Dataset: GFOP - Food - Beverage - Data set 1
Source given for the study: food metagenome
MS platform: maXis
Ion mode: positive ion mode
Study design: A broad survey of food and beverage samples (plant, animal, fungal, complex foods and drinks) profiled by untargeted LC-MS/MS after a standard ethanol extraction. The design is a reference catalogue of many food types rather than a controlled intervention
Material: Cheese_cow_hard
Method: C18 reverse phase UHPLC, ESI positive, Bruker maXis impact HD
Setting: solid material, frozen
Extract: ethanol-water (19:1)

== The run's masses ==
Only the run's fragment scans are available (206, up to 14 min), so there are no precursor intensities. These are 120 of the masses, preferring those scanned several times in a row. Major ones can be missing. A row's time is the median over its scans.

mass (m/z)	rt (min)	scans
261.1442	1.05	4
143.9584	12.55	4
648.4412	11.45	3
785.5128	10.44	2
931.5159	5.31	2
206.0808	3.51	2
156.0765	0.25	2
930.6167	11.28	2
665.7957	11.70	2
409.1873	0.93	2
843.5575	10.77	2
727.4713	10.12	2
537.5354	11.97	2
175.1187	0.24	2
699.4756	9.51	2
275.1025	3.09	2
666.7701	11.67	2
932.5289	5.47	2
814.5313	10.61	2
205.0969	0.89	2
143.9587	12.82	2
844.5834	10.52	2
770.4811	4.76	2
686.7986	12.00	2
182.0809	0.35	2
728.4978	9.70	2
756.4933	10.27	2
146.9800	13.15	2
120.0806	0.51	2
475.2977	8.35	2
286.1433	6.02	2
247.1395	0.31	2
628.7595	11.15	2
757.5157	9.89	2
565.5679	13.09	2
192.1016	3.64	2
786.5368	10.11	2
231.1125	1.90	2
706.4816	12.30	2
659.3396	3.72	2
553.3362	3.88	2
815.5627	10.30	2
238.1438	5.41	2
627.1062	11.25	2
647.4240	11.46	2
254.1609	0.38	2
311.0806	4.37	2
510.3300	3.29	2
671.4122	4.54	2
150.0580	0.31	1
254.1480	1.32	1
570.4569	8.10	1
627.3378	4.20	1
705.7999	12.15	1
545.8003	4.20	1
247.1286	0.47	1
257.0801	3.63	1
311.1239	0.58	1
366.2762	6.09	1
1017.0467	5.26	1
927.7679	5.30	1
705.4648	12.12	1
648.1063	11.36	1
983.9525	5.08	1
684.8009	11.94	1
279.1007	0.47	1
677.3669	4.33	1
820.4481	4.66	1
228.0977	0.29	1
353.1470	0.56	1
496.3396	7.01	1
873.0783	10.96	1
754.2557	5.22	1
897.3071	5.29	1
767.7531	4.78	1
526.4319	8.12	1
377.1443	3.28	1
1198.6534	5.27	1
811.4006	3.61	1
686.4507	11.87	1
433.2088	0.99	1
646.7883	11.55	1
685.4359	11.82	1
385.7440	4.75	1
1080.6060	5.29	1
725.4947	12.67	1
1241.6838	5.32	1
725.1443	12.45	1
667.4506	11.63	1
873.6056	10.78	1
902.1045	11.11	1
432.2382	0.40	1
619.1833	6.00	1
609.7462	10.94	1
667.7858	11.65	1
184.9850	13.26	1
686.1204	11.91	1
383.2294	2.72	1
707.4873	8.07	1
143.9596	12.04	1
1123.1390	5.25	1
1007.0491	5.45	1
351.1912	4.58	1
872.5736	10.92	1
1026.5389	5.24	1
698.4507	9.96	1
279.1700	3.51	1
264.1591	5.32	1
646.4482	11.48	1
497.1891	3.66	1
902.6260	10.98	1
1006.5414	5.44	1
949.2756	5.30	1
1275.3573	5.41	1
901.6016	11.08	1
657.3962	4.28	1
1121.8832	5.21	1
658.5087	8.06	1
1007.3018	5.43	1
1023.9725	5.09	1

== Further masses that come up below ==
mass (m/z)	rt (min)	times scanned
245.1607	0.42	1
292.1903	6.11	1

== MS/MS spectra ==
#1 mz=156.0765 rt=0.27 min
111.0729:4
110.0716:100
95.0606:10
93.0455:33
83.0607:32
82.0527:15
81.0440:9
[M+H]+ of histidine (C6H9N3O2); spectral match. NC(Cc1cnc[nH]1)C(=O)O.
Fragment ions: 110.0716 = C5H8N3+ histidine immonium; 95.0606 = C5H7N2+ loss of CH3NO2; 93.0455 = C5H5N2+ loss of CH5NO2; 83.0607 = C4H7N2+ loss of C2H3NO2; 81.0440 = C4H5N2+ loss of C2H5NO2

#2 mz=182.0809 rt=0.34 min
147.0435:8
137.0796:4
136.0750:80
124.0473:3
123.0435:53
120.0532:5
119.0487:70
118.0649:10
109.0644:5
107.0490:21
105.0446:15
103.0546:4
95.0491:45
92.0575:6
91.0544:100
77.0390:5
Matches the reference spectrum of Tyrosine. Formula C9H11NO3, ion [M+H]+, structure OC(=O)C(N)Cc1ccc(O)cc1. Compound class: Organic acids and derivatives > Carboxylic acids and derivatives.
Fragment ions: 147.0435 = C9H7O2+ loss of H2O + NH3; 136.0750 = C8H10NO+ tyrosine immonium; 123.0435 = C7H7O2+ loss of C2H5NO; 119.0487 = C8H7O+ loss of CH5NO2; 118.0649 = C8H8N+ loss of CH2O2 + H2O; 109.0644 = C7H9O+ loss of C2H3NO2; 107.0490 = C7H7O+ hydroxybenzyl; 103.0546 = C8H7+ loss of CH5NO3; 95.0491 = C6H7O+ loss of C3H5NO2; 91.0544 = C7H7+ benzyl/tropylium; 77.0390 = C6H5+ phenyl

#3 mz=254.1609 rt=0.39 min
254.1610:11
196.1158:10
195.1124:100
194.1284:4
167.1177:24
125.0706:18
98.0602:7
Tentatively Verpacamide A, NC(N)=NCCCC1NC(=O)C2CCCN2C1=O or a related isomer (C11H19N5O2, [M+H]+). (p = 0.68).
Fragment ions: 254.1610 = C11H20N5O2+ precursor; 195.1124 = C10H15N2O2+ loss of CH5N3; 167.1177 = C9H15N2O+ loss of C2H5N3O; 125.0706 = C6H9N2O+; 98.0602 = C5H8NO+

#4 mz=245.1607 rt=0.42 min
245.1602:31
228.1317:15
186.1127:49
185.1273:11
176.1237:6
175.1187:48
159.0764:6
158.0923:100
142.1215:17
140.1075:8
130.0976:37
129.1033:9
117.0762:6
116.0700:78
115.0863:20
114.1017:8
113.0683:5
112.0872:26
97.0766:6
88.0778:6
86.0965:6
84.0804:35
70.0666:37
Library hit: C4:0 N-Acyl Arginine; C10H20N4O3; [M+H]+; CCCC(=O)NC(CCCN=C(N)N)C(=O)O.
Fragment ions: 245.1602 = C10H21N4O3+ precursor; 186.1127 = C9H16NO3+ loss of CH5N3; 175.1187 = C6H15N4O2+ loss of C4H6O; 159.0764 = C6H11N2O3+ loss of C4H10N2; 158.0923 = C6H12N3O2+ loss of C4H9NO; 140.1075 = C8H14NO+; 130.0976 = C5H12N3O+; 116.0700 = C5H10NO2+; 115.0863 = C5H11N2O+; 114.1017 = C5H12N3+; 112.0872 = C5H10N3+; 97.0766 = C5H9N2+

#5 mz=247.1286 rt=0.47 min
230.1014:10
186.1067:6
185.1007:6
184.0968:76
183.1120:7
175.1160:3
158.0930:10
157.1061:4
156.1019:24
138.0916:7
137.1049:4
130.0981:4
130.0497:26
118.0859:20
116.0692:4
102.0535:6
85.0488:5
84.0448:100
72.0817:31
Tentatively gamma-glutamylvaline, CC(C)C(NC(=O)CCC(N)C(=O)O)C(=O)O (C10H18N2O5, [M+H]+). (p = 0.55).
Fragment ions: 230.1014 = C10H16NO5+ loss of NH3; 184.0968 = C9H14NO3+ loss of CH5NO2; 183.1120 = C9H15N2O2+ loss of CH2O2 + H2O; 156.1019 = C8H14NO2+ loss of C2H5NO3; 138.0916 = C8H12NO+; 130.0497 = C5H8NO3+; 118.0859 = C5H12NO2+; 84.0448 = C4H6NO+; 72.0817 = C4H10N+
Chance of each structure for C10H18N2O5 [M+H]+: gamma-glutamylvaline, CC(C)C(NC(=O)CCC(N)C(=O)O)C(=O)O: 55%; 2-amino-5-[[(1S)-1-carboxybutyl]amino]-5-oxopentanoic acid, CCCC(NC(=O)CCC(N)C(=O)O)C(=O)O: 4%; H-glu-val-oh, CC(C)C(NC(=O)C(N)CCC(=O)O)C(=O)O: 3%; none of these: 38%

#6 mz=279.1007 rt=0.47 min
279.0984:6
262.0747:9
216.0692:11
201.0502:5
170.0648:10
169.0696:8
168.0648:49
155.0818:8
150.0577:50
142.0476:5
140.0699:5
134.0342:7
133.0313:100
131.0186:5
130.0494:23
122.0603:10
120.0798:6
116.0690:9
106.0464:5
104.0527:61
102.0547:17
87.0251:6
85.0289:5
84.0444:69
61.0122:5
Neutral formula C10H18N2O5S ([M+H]+); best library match gamma-Glutamylmethionine, SMILES CSCCC(N=C(O)CCC(N)C(=O)O)C(=O)O. (Organic acids and derivatives / Carboxylic acids and derivatives).
Fragment ions: 279.0984 = C10H19N2O5S+ precursor; 262.0747 = C10H16NO5S+ loss of NH3; 216.0692 = C9H14NO3S+ loss of CH5NO2; 168.0648 = C8H10NO3+; 150.0577 = C5H12NO2S+; 133.0313 = C5H9O2S+; 130.0494 = C5H8NO3+; 122.0603 = C7H8NO+; 104.0527 = C4H10NS+; 102.0547 = C4H8NO2+; 85.0289 = C4H5O2+; 84.0444 = C4H6NO+

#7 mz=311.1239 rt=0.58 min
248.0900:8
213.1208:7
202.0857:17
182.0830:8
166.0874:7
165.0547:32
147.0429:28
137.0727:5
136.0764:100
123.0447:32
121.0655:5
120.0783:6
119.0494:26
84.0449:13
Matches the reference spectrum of Glutamyltyrosine. Formula C14H18N2O6, ion [M+H]+, structure NC(CCC(=O)NC(Cc1ccc(O)cc1)C(=O)O)C(=O)O.
Fragment ions: 202.0857 = C12H12NO2+; 165.0547 = C9H9O3+; 136.0764 = C8H10NO+ tyrosine immonium; 123.0447 = C7H7O2+; 119.0494 = C8H7O+; 84.0449 = C4H6NO+

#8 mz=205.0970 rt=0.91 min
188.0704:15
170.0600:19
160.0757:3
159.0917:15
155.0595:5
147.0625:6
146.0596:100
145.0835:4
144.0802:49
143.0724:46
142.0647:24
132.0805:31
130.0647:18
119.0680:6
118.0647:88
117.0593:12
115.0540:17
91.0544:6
C11H12N2O2, seen as [M+H]+. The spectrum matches Tryptophan, NC(Cc1c[nH]c2ccccc12)C(=O)O (MSI level 2). Compound class: Indoles and derivatives.
Fragment ions: 188.0704 = C11H10NO2+ loss of NH3; 170.0600 = C11H8NO+ loss of H2O + NH3; 159.0917 = C10H11N2+ tryptophan immonium; 146.0596 = C9H8NO+ loss of C2H5NO; 144.0802 = C10H10N+ loss of CH3NO2; 143.0724 = C10H9N+•; 142.0647 = C10H8N+ loss of CH5NO2; 132.0805 = C9H10N+ loss of C2H3NO2; 130.0647 = C9H8N+ indolylmethyl (quinolinium); 118.0647 = C8H8N+ loss of C3H5NO2; 115.0540 = C9H7+ loss of C2H6N2O2; 91.0544 = C7H7+

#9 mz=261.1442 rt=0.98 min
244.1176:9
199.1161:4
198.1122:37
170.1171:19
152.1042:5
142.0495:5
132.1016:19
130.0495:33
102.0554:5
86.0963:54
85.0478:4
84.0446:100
[M+H]+, C11H20N2O5, CC(C)CC(NC(=O)CCC(N)C(=O)O)C(=O)O, gamma-Glutamylleucine [level 2] No standard was run, so an isomer is possible.
Fragment ions: 198.1122 = C10H16NO3+ loss of CH5NO2; 170.1171 = C9H16NO2+ loss of C2H5NO3; 142.0495 = C6H8NO3+; 132.1016 = C6H14NO2+; 130.0495 = C5H8NO3+; 86.0963 = C5H12N+; 84.0446 = C4H6NO+

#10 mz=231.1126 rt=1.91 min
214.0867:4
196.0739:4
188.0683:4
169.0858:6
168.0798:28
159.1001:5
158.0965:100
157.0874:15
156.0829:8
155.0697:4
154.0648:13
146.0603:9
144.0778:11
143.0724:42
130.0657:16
Neutral formula C13H14N2O2 ([M+H]+); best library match Tetrahydroharman-3-carboxylic acid, SMILES CC1NC(C(=O)O)Cc2c1[nH]c1ccccc21. Stereochemistry is not determined.
Fragment ions: 214.0867 = C13H12NO2+ loss of NH3; 168.0798 = C12H10N+ loss of CH5NO2; 158.0965 = C11H12N+ loss of C2H3NO2; 154.0648 = C11H8N+ loss of C2H7NO2; 146.0603 = C9H8NO+ loss of C4H7NO; 143.0724 = C10H9N+•; 130.0657 = C9H8N+ indolylmethyl (quinolinium)

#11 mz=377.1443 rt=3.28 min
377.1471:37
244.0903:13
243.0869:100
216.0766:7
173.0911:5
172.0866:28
[M+H]+ of C17H20N4O6: Riboflavin, Cc1cc2nc3c(=O)[nH]c(=O)nc-3n(CC(O)C(O)C(O)CO)c2cc1C. (p = 0.95). Class: Pteridines and derivatives.
Fragment ions: 377.1471 = C17H21N4O6+ precursor; 216.0766 = C11H10N3O2+; 172.0866 = C10H10N3+
Chance of each structure for C17H20N4O6 [M+H]+: Riboflavin, Cc1cc2nc3c(=O)[nH]c(=O)nc-3n(CC(O)C(O)C(O)CO)c2cc1C: 95%; none of these: 5%

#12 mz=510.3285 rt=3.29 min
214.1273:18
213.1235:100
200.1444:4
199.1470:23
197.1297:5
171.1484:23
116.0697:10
[M+H]+ of C25H43N5O6; probably CC(C)C(N)C(=O)NC(C(=O)NC(C(=O)N1CCCC1C(=O)N1CCCC1C(=O)O)C(C)C)C(C)C or a near isomer. (p = 0.78).
Fragment ions: 213.1235 = C10H17N2O3+; 171.1484 = C9H19N2O+; 116.0697 = C5H10NO2+

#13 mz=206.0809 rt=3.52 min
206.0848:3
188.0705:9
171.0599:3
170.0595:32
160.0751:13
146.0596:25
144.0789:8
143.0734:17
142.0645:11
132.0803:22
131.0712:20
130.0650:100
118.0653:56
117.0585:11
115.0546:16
Putatively Indolelactic acid (C11H11NO3, [M+H]+): O=C(O)C(O)Cc1c[nH]c2ccccc12. (Organoheterocyclic compounds > Indoles and derivatives).
Fragment ions: 188.0705 = C11H10NO2+ loss of H2O; 170.0595 = C11H8NO+ loss of 2 H2O; 160.0751 = C10H10NO+ loss of CH2O2; 146.0596 = C9H8NO+ loss of C2H4O2; 143.0734 = C10H9N+•; 142.0645 = C10H8N+ loss of CH2O2 + H2O; 132.0803 = C9H10N+ loss of C2H2O3; 130.0650 = C9H8N+ indolylmethyl (quinolinium); 118.0653 = C8H8N+ loss of C3H4O3; 115.0546 = C9H7+ loss of C2H5NO3

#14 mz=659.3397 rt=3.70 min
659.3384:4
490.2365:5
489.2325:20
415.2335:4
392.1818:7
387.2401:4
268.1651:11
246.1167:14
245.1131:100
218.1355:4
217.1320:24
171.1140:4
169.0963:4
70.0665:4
[M+H]+ of C32H46N6O9; probably CC(NC(=O)C(N)C(C)C)C(=O)N1CCCC1C(=O)NC(Cc1ccccc1)C(=O)N1CCCC1C(=O)NC(CCC(=O)O)C(=O)O or a near isomer. (p = 0.80).
Fragment ions: 659.3384 = C32H47N6O9+ precursor; 489.2325 = C24H33N4O7+; 392.1818 = C19H26N3O6+; 268.1651 = C13H22N3O3+; 245.1131 = C10H17N2O5+; 217.1320 = C11H15N5+•

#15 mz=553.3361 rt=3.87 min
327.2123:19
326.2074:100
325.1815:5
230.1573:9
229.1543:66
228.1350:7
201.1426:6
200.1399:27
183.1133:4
Tentatively CCC(C)C(NC(=O)C(N)CC(N)=O)C(=O)N1CCCC1C(=O)N1CCCC1C(=O)NC(CC(C)C)C(=O)O or a related isomer (C26H44N6O7, [M+H]+). (p = 0.52).
Fragment ions: 326.2074 = C16H28N3O4+; 229.1543 = C11H21N2O3+; 228.1350 = C10H18N3O3+; 200.1399 = C9H18N3O2+; 183.1133 = C9H15N2O2+

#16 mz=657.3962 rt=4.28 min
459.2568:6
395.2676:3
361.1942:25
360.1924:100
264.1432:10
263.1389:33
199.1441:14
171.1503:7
[M+H]+ of C34H52N6O7; probably CC(C)C(N)C(=O)NC(C(=O)NC(C(=O)N1CCCC1C(=O)N1CCCC1C(=O)NC(Cc1ccccc1)C(=O)O)C(C)C)C(C)C or a near isomer. (p = 0.72). Class: Polypeptides.
Fragment ions: 459.2568 = C19H35N6O7+; 360.1924 = C19H26N3O4+; 263.1389 = C14H19N2O3+; 199.1441 = C10H19N2O2+

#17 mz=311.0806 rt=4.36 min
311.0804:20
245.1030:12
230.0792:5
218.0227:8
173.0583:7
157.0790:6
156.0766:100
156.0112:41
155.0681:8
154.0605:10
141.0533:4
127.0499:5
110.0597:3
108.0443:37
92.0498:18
Likely Sulfadimethoxine, COc1cc(NS(=O)(=O)c2ccc(N)cc2)nc(OC)n1 (C12H14N4O4S, [M+H]+). (p = 0.79). Class: Benzene and substituted derivatives.
Fragment ions: 311.0804 = C12H15N4O4S+ precursor; 245.1030 = C12H13N4O2+ loss of H2O2S; 218.0227 = C6H8N3O4S+ loss of C6H7N; 156.0766 = C6H10N3O2+; 156.0112 = C6H6NO2S+; 154.0605 = C6H8N3O2+; 127.0499 = C5H7N2O2+; 108.0443 = C6H6NO+; 92.0498 = C6H6N+
Chance of each structure for C12H14N4O4S [M+H]+: Sulfadimethoxine, COc1cc(NS(=O)(=O)c2ccc(N)cc2)nc(OC)n1: 79%; sulphamoprine, COc1cc(OC)nc(NS(=O)(=O)c2ccc(N)cc2)n1: 9%; Sulfadoxine, COc1ncnc(NS(=O)(=O)c2ccc(N)cc2)c1OC: 5%; none of these: 7%

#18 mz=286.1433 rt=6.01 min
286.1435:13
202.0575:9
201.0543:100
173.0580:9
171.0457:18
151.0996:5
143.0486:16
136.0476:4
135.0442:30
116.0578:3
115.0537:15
[M+H]+, C17H19NO3, O=C(C=CC=Cc1ccc2c(c1)OCO2)N1CCCCC1, Piperine [level 2].
Fragment ions: 286.1435 = C17H20NO3+ precursor; 201.0543 = C12H9O3+ loss of C5H11N; 143.0486 = C10H7O+; 135.0442 = C8H7O2+; 115.0537 = C9H7+

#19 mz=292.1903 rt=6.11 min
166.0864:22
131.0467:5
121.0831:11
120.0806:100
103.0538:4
C17H25NO3, seen as [M+H]+. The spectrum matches Phe-C8:0, C(CCCCCC)C(=O)NC(Cc1ccccc1)C(=O)O (MSI level 2).
Fragment ions: 166.0864 = C9H12NO2+; 120.0806 = C8H10N+ phenylalanine immonium; 103.0538 = C8H7+

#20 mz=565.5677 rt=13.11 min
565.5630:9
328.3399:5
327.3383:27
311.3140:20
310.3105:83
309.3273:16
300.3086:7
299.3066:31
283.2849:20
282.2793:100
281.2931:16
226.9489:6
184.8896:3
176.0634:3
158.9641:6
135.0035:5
Tentatively N-[2-(hexadecanoylamino)ethyl]octadecanamide, CCCCCCCCCCCCCCCCCC(=O)NCCNC(=O)CCCCCCCCCCCCCCC or a related isomer (C36H72N2O2, [M+H]+). (p = 0.63). Class: Fatty Acyls.
Fragment ions: 565.5630 = C36H73N2O2+ precursor; 310.3105 = C20H40NO+; 309.3273 = C20H41N2+; 299.3066 = C18H39N2O+; 282.2793 = C18H36NO+

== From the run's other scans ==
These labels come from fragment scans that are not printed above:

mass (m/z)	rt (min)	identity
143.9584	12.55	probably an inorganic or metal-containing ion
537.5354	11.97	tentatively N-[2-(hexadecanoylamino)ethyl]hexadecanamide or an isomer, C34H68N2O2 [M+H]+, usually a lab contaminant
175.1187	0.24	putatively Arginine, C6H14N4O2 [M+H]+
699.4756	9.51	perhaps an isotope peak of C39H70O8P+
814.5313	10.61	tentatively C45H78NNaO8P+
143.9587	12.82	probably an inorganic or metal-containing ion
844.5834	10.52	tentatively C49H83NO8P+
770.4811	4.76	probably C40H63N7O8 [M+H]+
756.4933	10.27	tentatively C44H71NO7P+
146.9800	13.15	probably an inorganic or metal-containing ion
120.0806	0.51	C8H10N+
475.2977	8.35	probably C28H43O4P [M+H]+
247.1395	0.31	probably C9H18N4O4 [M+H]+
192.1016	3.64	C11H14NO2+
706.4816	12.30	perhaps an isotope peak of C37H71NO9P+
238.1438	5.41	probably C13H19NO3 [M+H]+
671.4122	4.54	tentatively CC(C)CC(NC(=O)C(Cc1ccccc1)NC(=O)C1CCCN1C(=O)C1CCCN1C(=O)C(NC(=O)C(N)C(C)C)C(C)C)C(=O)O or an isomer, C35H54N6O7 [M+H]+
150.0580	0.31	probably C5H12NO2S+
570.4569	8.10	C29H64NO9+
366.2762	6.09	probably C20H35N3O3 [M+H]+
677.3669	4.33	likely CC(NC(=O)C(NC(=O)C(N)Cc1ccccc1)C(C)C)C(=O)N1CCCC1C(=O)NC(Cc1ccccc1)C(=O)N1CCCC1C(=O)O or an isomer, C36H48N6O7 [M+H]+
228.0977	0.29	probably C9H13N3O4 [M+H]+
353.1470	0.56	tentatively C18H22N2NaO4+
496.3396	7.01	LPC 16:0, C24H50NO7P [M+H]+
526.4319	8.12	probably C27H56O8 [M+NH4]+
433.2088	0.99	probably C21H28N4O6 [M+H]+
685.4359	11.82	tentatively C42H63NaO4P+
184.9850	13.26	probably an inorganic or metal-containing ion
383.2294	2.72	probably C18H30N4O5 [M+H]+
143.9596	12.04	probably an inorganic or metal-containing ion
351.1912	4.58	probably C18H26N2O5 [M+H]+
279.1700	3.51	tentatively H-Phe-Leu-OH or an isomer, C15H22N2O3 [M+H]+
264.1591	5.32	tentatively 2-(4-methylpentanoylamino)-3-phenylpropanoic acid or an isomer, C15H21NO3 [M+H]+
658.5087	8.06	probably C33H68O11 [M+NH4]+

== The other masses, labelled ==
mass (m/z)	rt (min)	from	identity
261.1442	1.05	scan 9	putatively gamma-Glutamylleucine or an isomer, C11H20N2O5 [M+H]+
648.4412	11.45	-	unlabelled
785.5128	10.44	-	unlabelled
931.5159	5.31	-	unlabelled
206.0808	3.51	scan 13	putatively Indolelactic acid, C11H11NO3 [M+H]+
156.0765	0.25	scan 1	putatively histidine, C6H9N3O2 [M+H]+
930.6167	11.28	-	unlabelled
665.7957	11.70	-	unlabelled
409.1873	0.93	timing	probably [2M+H]+ of the molecule that gives 205.0969 (putatively Tryptophan)
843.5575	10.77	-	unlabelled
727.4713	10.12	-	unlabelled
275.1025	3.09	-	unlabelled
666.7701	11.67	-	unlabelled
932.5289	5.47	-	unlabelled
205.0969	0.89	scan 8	putatively Tryptophan, C11H12N2O2 [M+H]+
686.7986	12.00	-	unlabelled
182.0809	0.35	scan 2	putatively Tyrosine, C9H11NO3 [M+H]+
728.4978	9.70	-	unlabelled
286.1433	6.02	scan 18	putatively Piperine, C17H19NO3 [M+H]+
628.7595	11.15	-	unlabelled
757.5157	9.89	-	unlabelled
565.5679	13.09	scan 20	tentatively N-[2-(hexadecanoylamino)ethyl]octadecanamide or an isomer, C36H72N2O2 [M+H]+, usually a lab contaminant
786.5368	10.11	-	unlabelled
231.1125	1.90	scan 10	putatively Tetrahydroharman-3-carboxylic acid, C13H14N2O2 [M+H]+
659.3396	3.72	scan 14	likely CC(NC(=O)C(N)C(C)C)C(=O)N1CCCC1C(=O)NC(Cc1ccccc1)C(=O)N1CCCC1C(=O)NC(CCC(=O)O)C(=O)O or an isomer, C32H46N6O9 [M+H]+
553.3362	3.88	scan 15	tentatively CCC(C)C(NC(=O)C(N)CC(N)=O)C(=O)N1CCCC1C(=O)N1CCCC1C(=O)NC(CC(C)C)C(=O)O or an isomer, C26H44N6O7 [M+H]+
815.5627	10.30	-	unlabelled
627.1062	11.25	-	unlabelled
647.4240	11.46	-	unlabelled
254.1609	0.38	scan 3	tentatively Verpacamide A or an isomer, C11H19N5O2 [M+H]+
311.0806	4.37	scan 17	likely Sulfadimethoxine, C12H14N4O4S [M+H]+, often an added standard
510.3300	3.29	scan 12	likely CC(C)C(N)C(=O)NC(C(=O)NC(C(=O)N1CCCC1C(=O)N1CCCC1C(=O)O)C(C)C)C(C)C or an isomer, C25H43N5O6 [M+H]+
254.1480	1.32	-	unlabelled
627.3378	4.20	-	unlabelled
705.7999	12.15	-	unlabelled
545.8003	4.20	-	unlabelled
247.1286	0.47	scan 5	tentatively gamma-glutamylvaline, C10H18N2O5 [M+H]+
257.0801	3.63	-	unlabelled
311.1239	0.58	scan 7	putatively Glutamyltyrosine, C14H18N2O6 [M+H]+
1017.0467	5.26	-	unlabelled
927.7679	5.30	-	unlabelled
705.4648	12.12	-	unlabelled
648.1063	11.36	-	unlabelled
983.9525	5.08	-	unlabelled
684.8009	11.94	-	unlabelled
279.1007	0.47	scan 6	putatively gamma-Glutamylmethionine, C10H18N2O5S [M+H]+
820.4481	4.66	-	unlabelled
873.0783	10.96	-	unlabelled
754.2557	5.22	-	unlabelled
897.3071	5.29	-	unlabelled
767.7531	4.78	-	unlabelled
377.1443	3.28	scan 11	Riboflavin, C17H20N4O6 [M+H]+
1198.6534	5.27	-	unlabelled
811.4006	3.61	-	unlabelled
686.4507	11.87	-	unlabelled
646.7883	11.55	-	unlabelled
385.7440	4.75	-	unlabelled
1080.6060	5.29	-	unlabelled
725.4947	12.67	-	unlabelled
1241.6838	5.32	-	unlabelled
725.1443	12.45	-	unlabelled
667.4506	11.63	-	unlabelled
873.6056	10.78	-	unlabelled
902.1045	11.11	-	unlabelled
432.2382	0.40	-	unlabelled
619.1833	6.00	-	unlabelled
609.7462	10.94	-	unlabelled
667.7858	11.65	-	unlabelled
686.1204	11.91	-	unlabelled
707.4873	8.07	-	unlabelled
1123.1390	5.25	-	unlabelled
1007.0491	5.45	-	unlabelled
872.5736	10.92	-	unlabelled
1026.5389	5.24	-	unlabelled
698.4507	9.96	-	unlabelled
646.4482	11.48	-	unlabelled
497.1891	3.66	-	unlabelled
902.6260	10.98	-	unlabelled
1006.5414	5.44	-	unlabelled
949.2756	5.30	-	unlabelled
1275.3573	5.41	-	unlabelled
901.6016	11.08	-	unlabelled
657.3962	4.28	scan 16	likely CC(C)C(N)C(=O)NC(C(=O)NC(C(=O)N1CCCC1C(=O)N1CCCC1C(=O)NC(Cc1ccccc1)C(=O)O)C(C)C)C(C)C or an isomer, C34H52N6O7 [M+H]+
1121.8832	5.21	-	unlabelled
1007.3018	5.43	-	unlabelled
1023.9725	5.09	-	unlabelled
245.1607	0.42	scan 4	putatively C4:0 N-Acyl Arginine, C10H20N4O3 [M+H]+
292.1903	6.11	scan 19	putatively Phe-C8:0, C17H25NO3 [M+H]+

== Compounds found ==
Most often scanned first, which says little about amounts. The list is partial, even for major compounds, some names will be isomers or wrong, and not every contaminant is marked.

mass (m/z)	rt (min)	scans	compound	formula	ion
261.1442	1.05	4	putatively gamma-Glutamylleucine or an isomer	C11H20N2O5	[M+H]+
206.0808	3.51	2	putatively Indolelactic acid	C11H11NO3	[M+H]+
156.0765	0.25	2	putatively histidine	C6H9N3O2	[M+H]+
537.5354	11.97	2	tentatively N-[2-(hexadecanoylamino)ethyl]hexadecanamide or an isomer, usually a lab contaminant	C34H68N2O2	[M+H]+
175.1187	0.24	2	putatively Arginine	C6H14N4O2	[M+H]+
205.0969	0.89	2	putatively Tryptophan	C11H12N2O2	[M+H]+
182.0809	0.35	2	putatively Tyrosine	C9H11NO3	[M+H]+
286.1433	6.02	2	putatively Piperine	C17H19NO3	[M+H]+
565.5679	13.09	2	tentatively N-[2-(hexadecanoylamino)ethyl]octadecanamide or an isomer, usually a lab contaminant	C36H72N2O2	[M+H]+
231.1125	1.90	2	putatively Tetrahydroharman-3-carboxylic acid	C13H14N2O2	[M+H]+
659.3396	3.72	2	likely CC(NC(=O)C(N)C(C)C)C(=O)N1CCCC1C(=O)NC(Cc1ccccc1)C(=O)N1CCCC1C(=O)NC(CCC(=O)O)C(=O)O or an isomer	C32H46N6O9	[M+H]+
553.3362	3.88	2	tentatively CCC(C)C(NC(=O)C(N)CC(N)=O)C(=O)N1CCCC1C(=O)N1CCCC1C(=O)NC(CC(C)C)C(=O)O or an isomer	C26H44N6O7	[M+H]+
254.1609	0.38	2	tentatively Verpacamide A or an isomer	C11H19N5O2	[M+H]+
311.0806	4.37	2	likely Sulfadimethoxine, often an added standard	C12H14N4O4S	[M+H]+
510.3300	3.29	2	likely CC(C)C(N)C(=O)NC(C(=O)NC(C(=O)N1CCCC1C(=O)N1CCCC1C(=O)O)C(C)C)C(C)C or an isomer	C25H43N5O6	[M+H]+
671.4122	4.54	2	tentatively CC(C)CC(NC(=O)C(Cc1ccccc1)NC(=O)C1CCCN1C(=O)C1CCCN1C(=O)C(NC(=O)C(N)C(C)C)C(C)C)C(=O)O or an isomer	C35H54N6O7	[M+H]+
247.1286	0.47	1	tentatively gamma-glutamylvaline	C10H18N2O5	[M+H]+
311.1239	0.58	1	putatively Glutamyltyrosine	C14H18N2O6	[M+H]+
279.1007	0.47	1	putatively gamma-Glutamylmethionine	C10H18N2O5S	[M+H]+
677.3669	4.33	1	likely CC(NC(=O)C(NC(=O)C(N)Cc1ccccc1)C(C)C)C(=O)N1CCCC1C(=O)NC(Cc1ccccc1)C(=O)N1CCCC1C(=O)O or an isomer	C36H48N6O7	[M+H]+
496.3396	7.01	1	LPC 16:0	C24H50NO7P	[M+H]+
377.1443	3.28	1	Riboflavin	C17H20N4O6	[M+H]+
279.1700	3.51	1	tentatively H-Phe-Leu-OH or an isomer	C15H22N2O3	[M+H]+
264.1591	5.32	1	tentatively 2-(4-methylpentanoylamino)-3-phenylpropanoic acid or an isomer	C15H21NO3	[M+H]+
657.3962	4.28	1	likely CC(C)C(N)C(=O)NC(C(=O)NC(C(=O)N1CCCC1C(=O)N1CCCC1C(=O)NC(Cc1ccccc1)C(=O)O)C(C)C)C(C)C or an isomer	C34H52N6O7	[M+H]+
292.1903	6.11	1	putatively Phe-C8:0	C17H25NO3	[M+H]+
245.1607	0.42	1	putatively C4:0 N-Acyl Arginine	C10H20N4O3	[M+H]+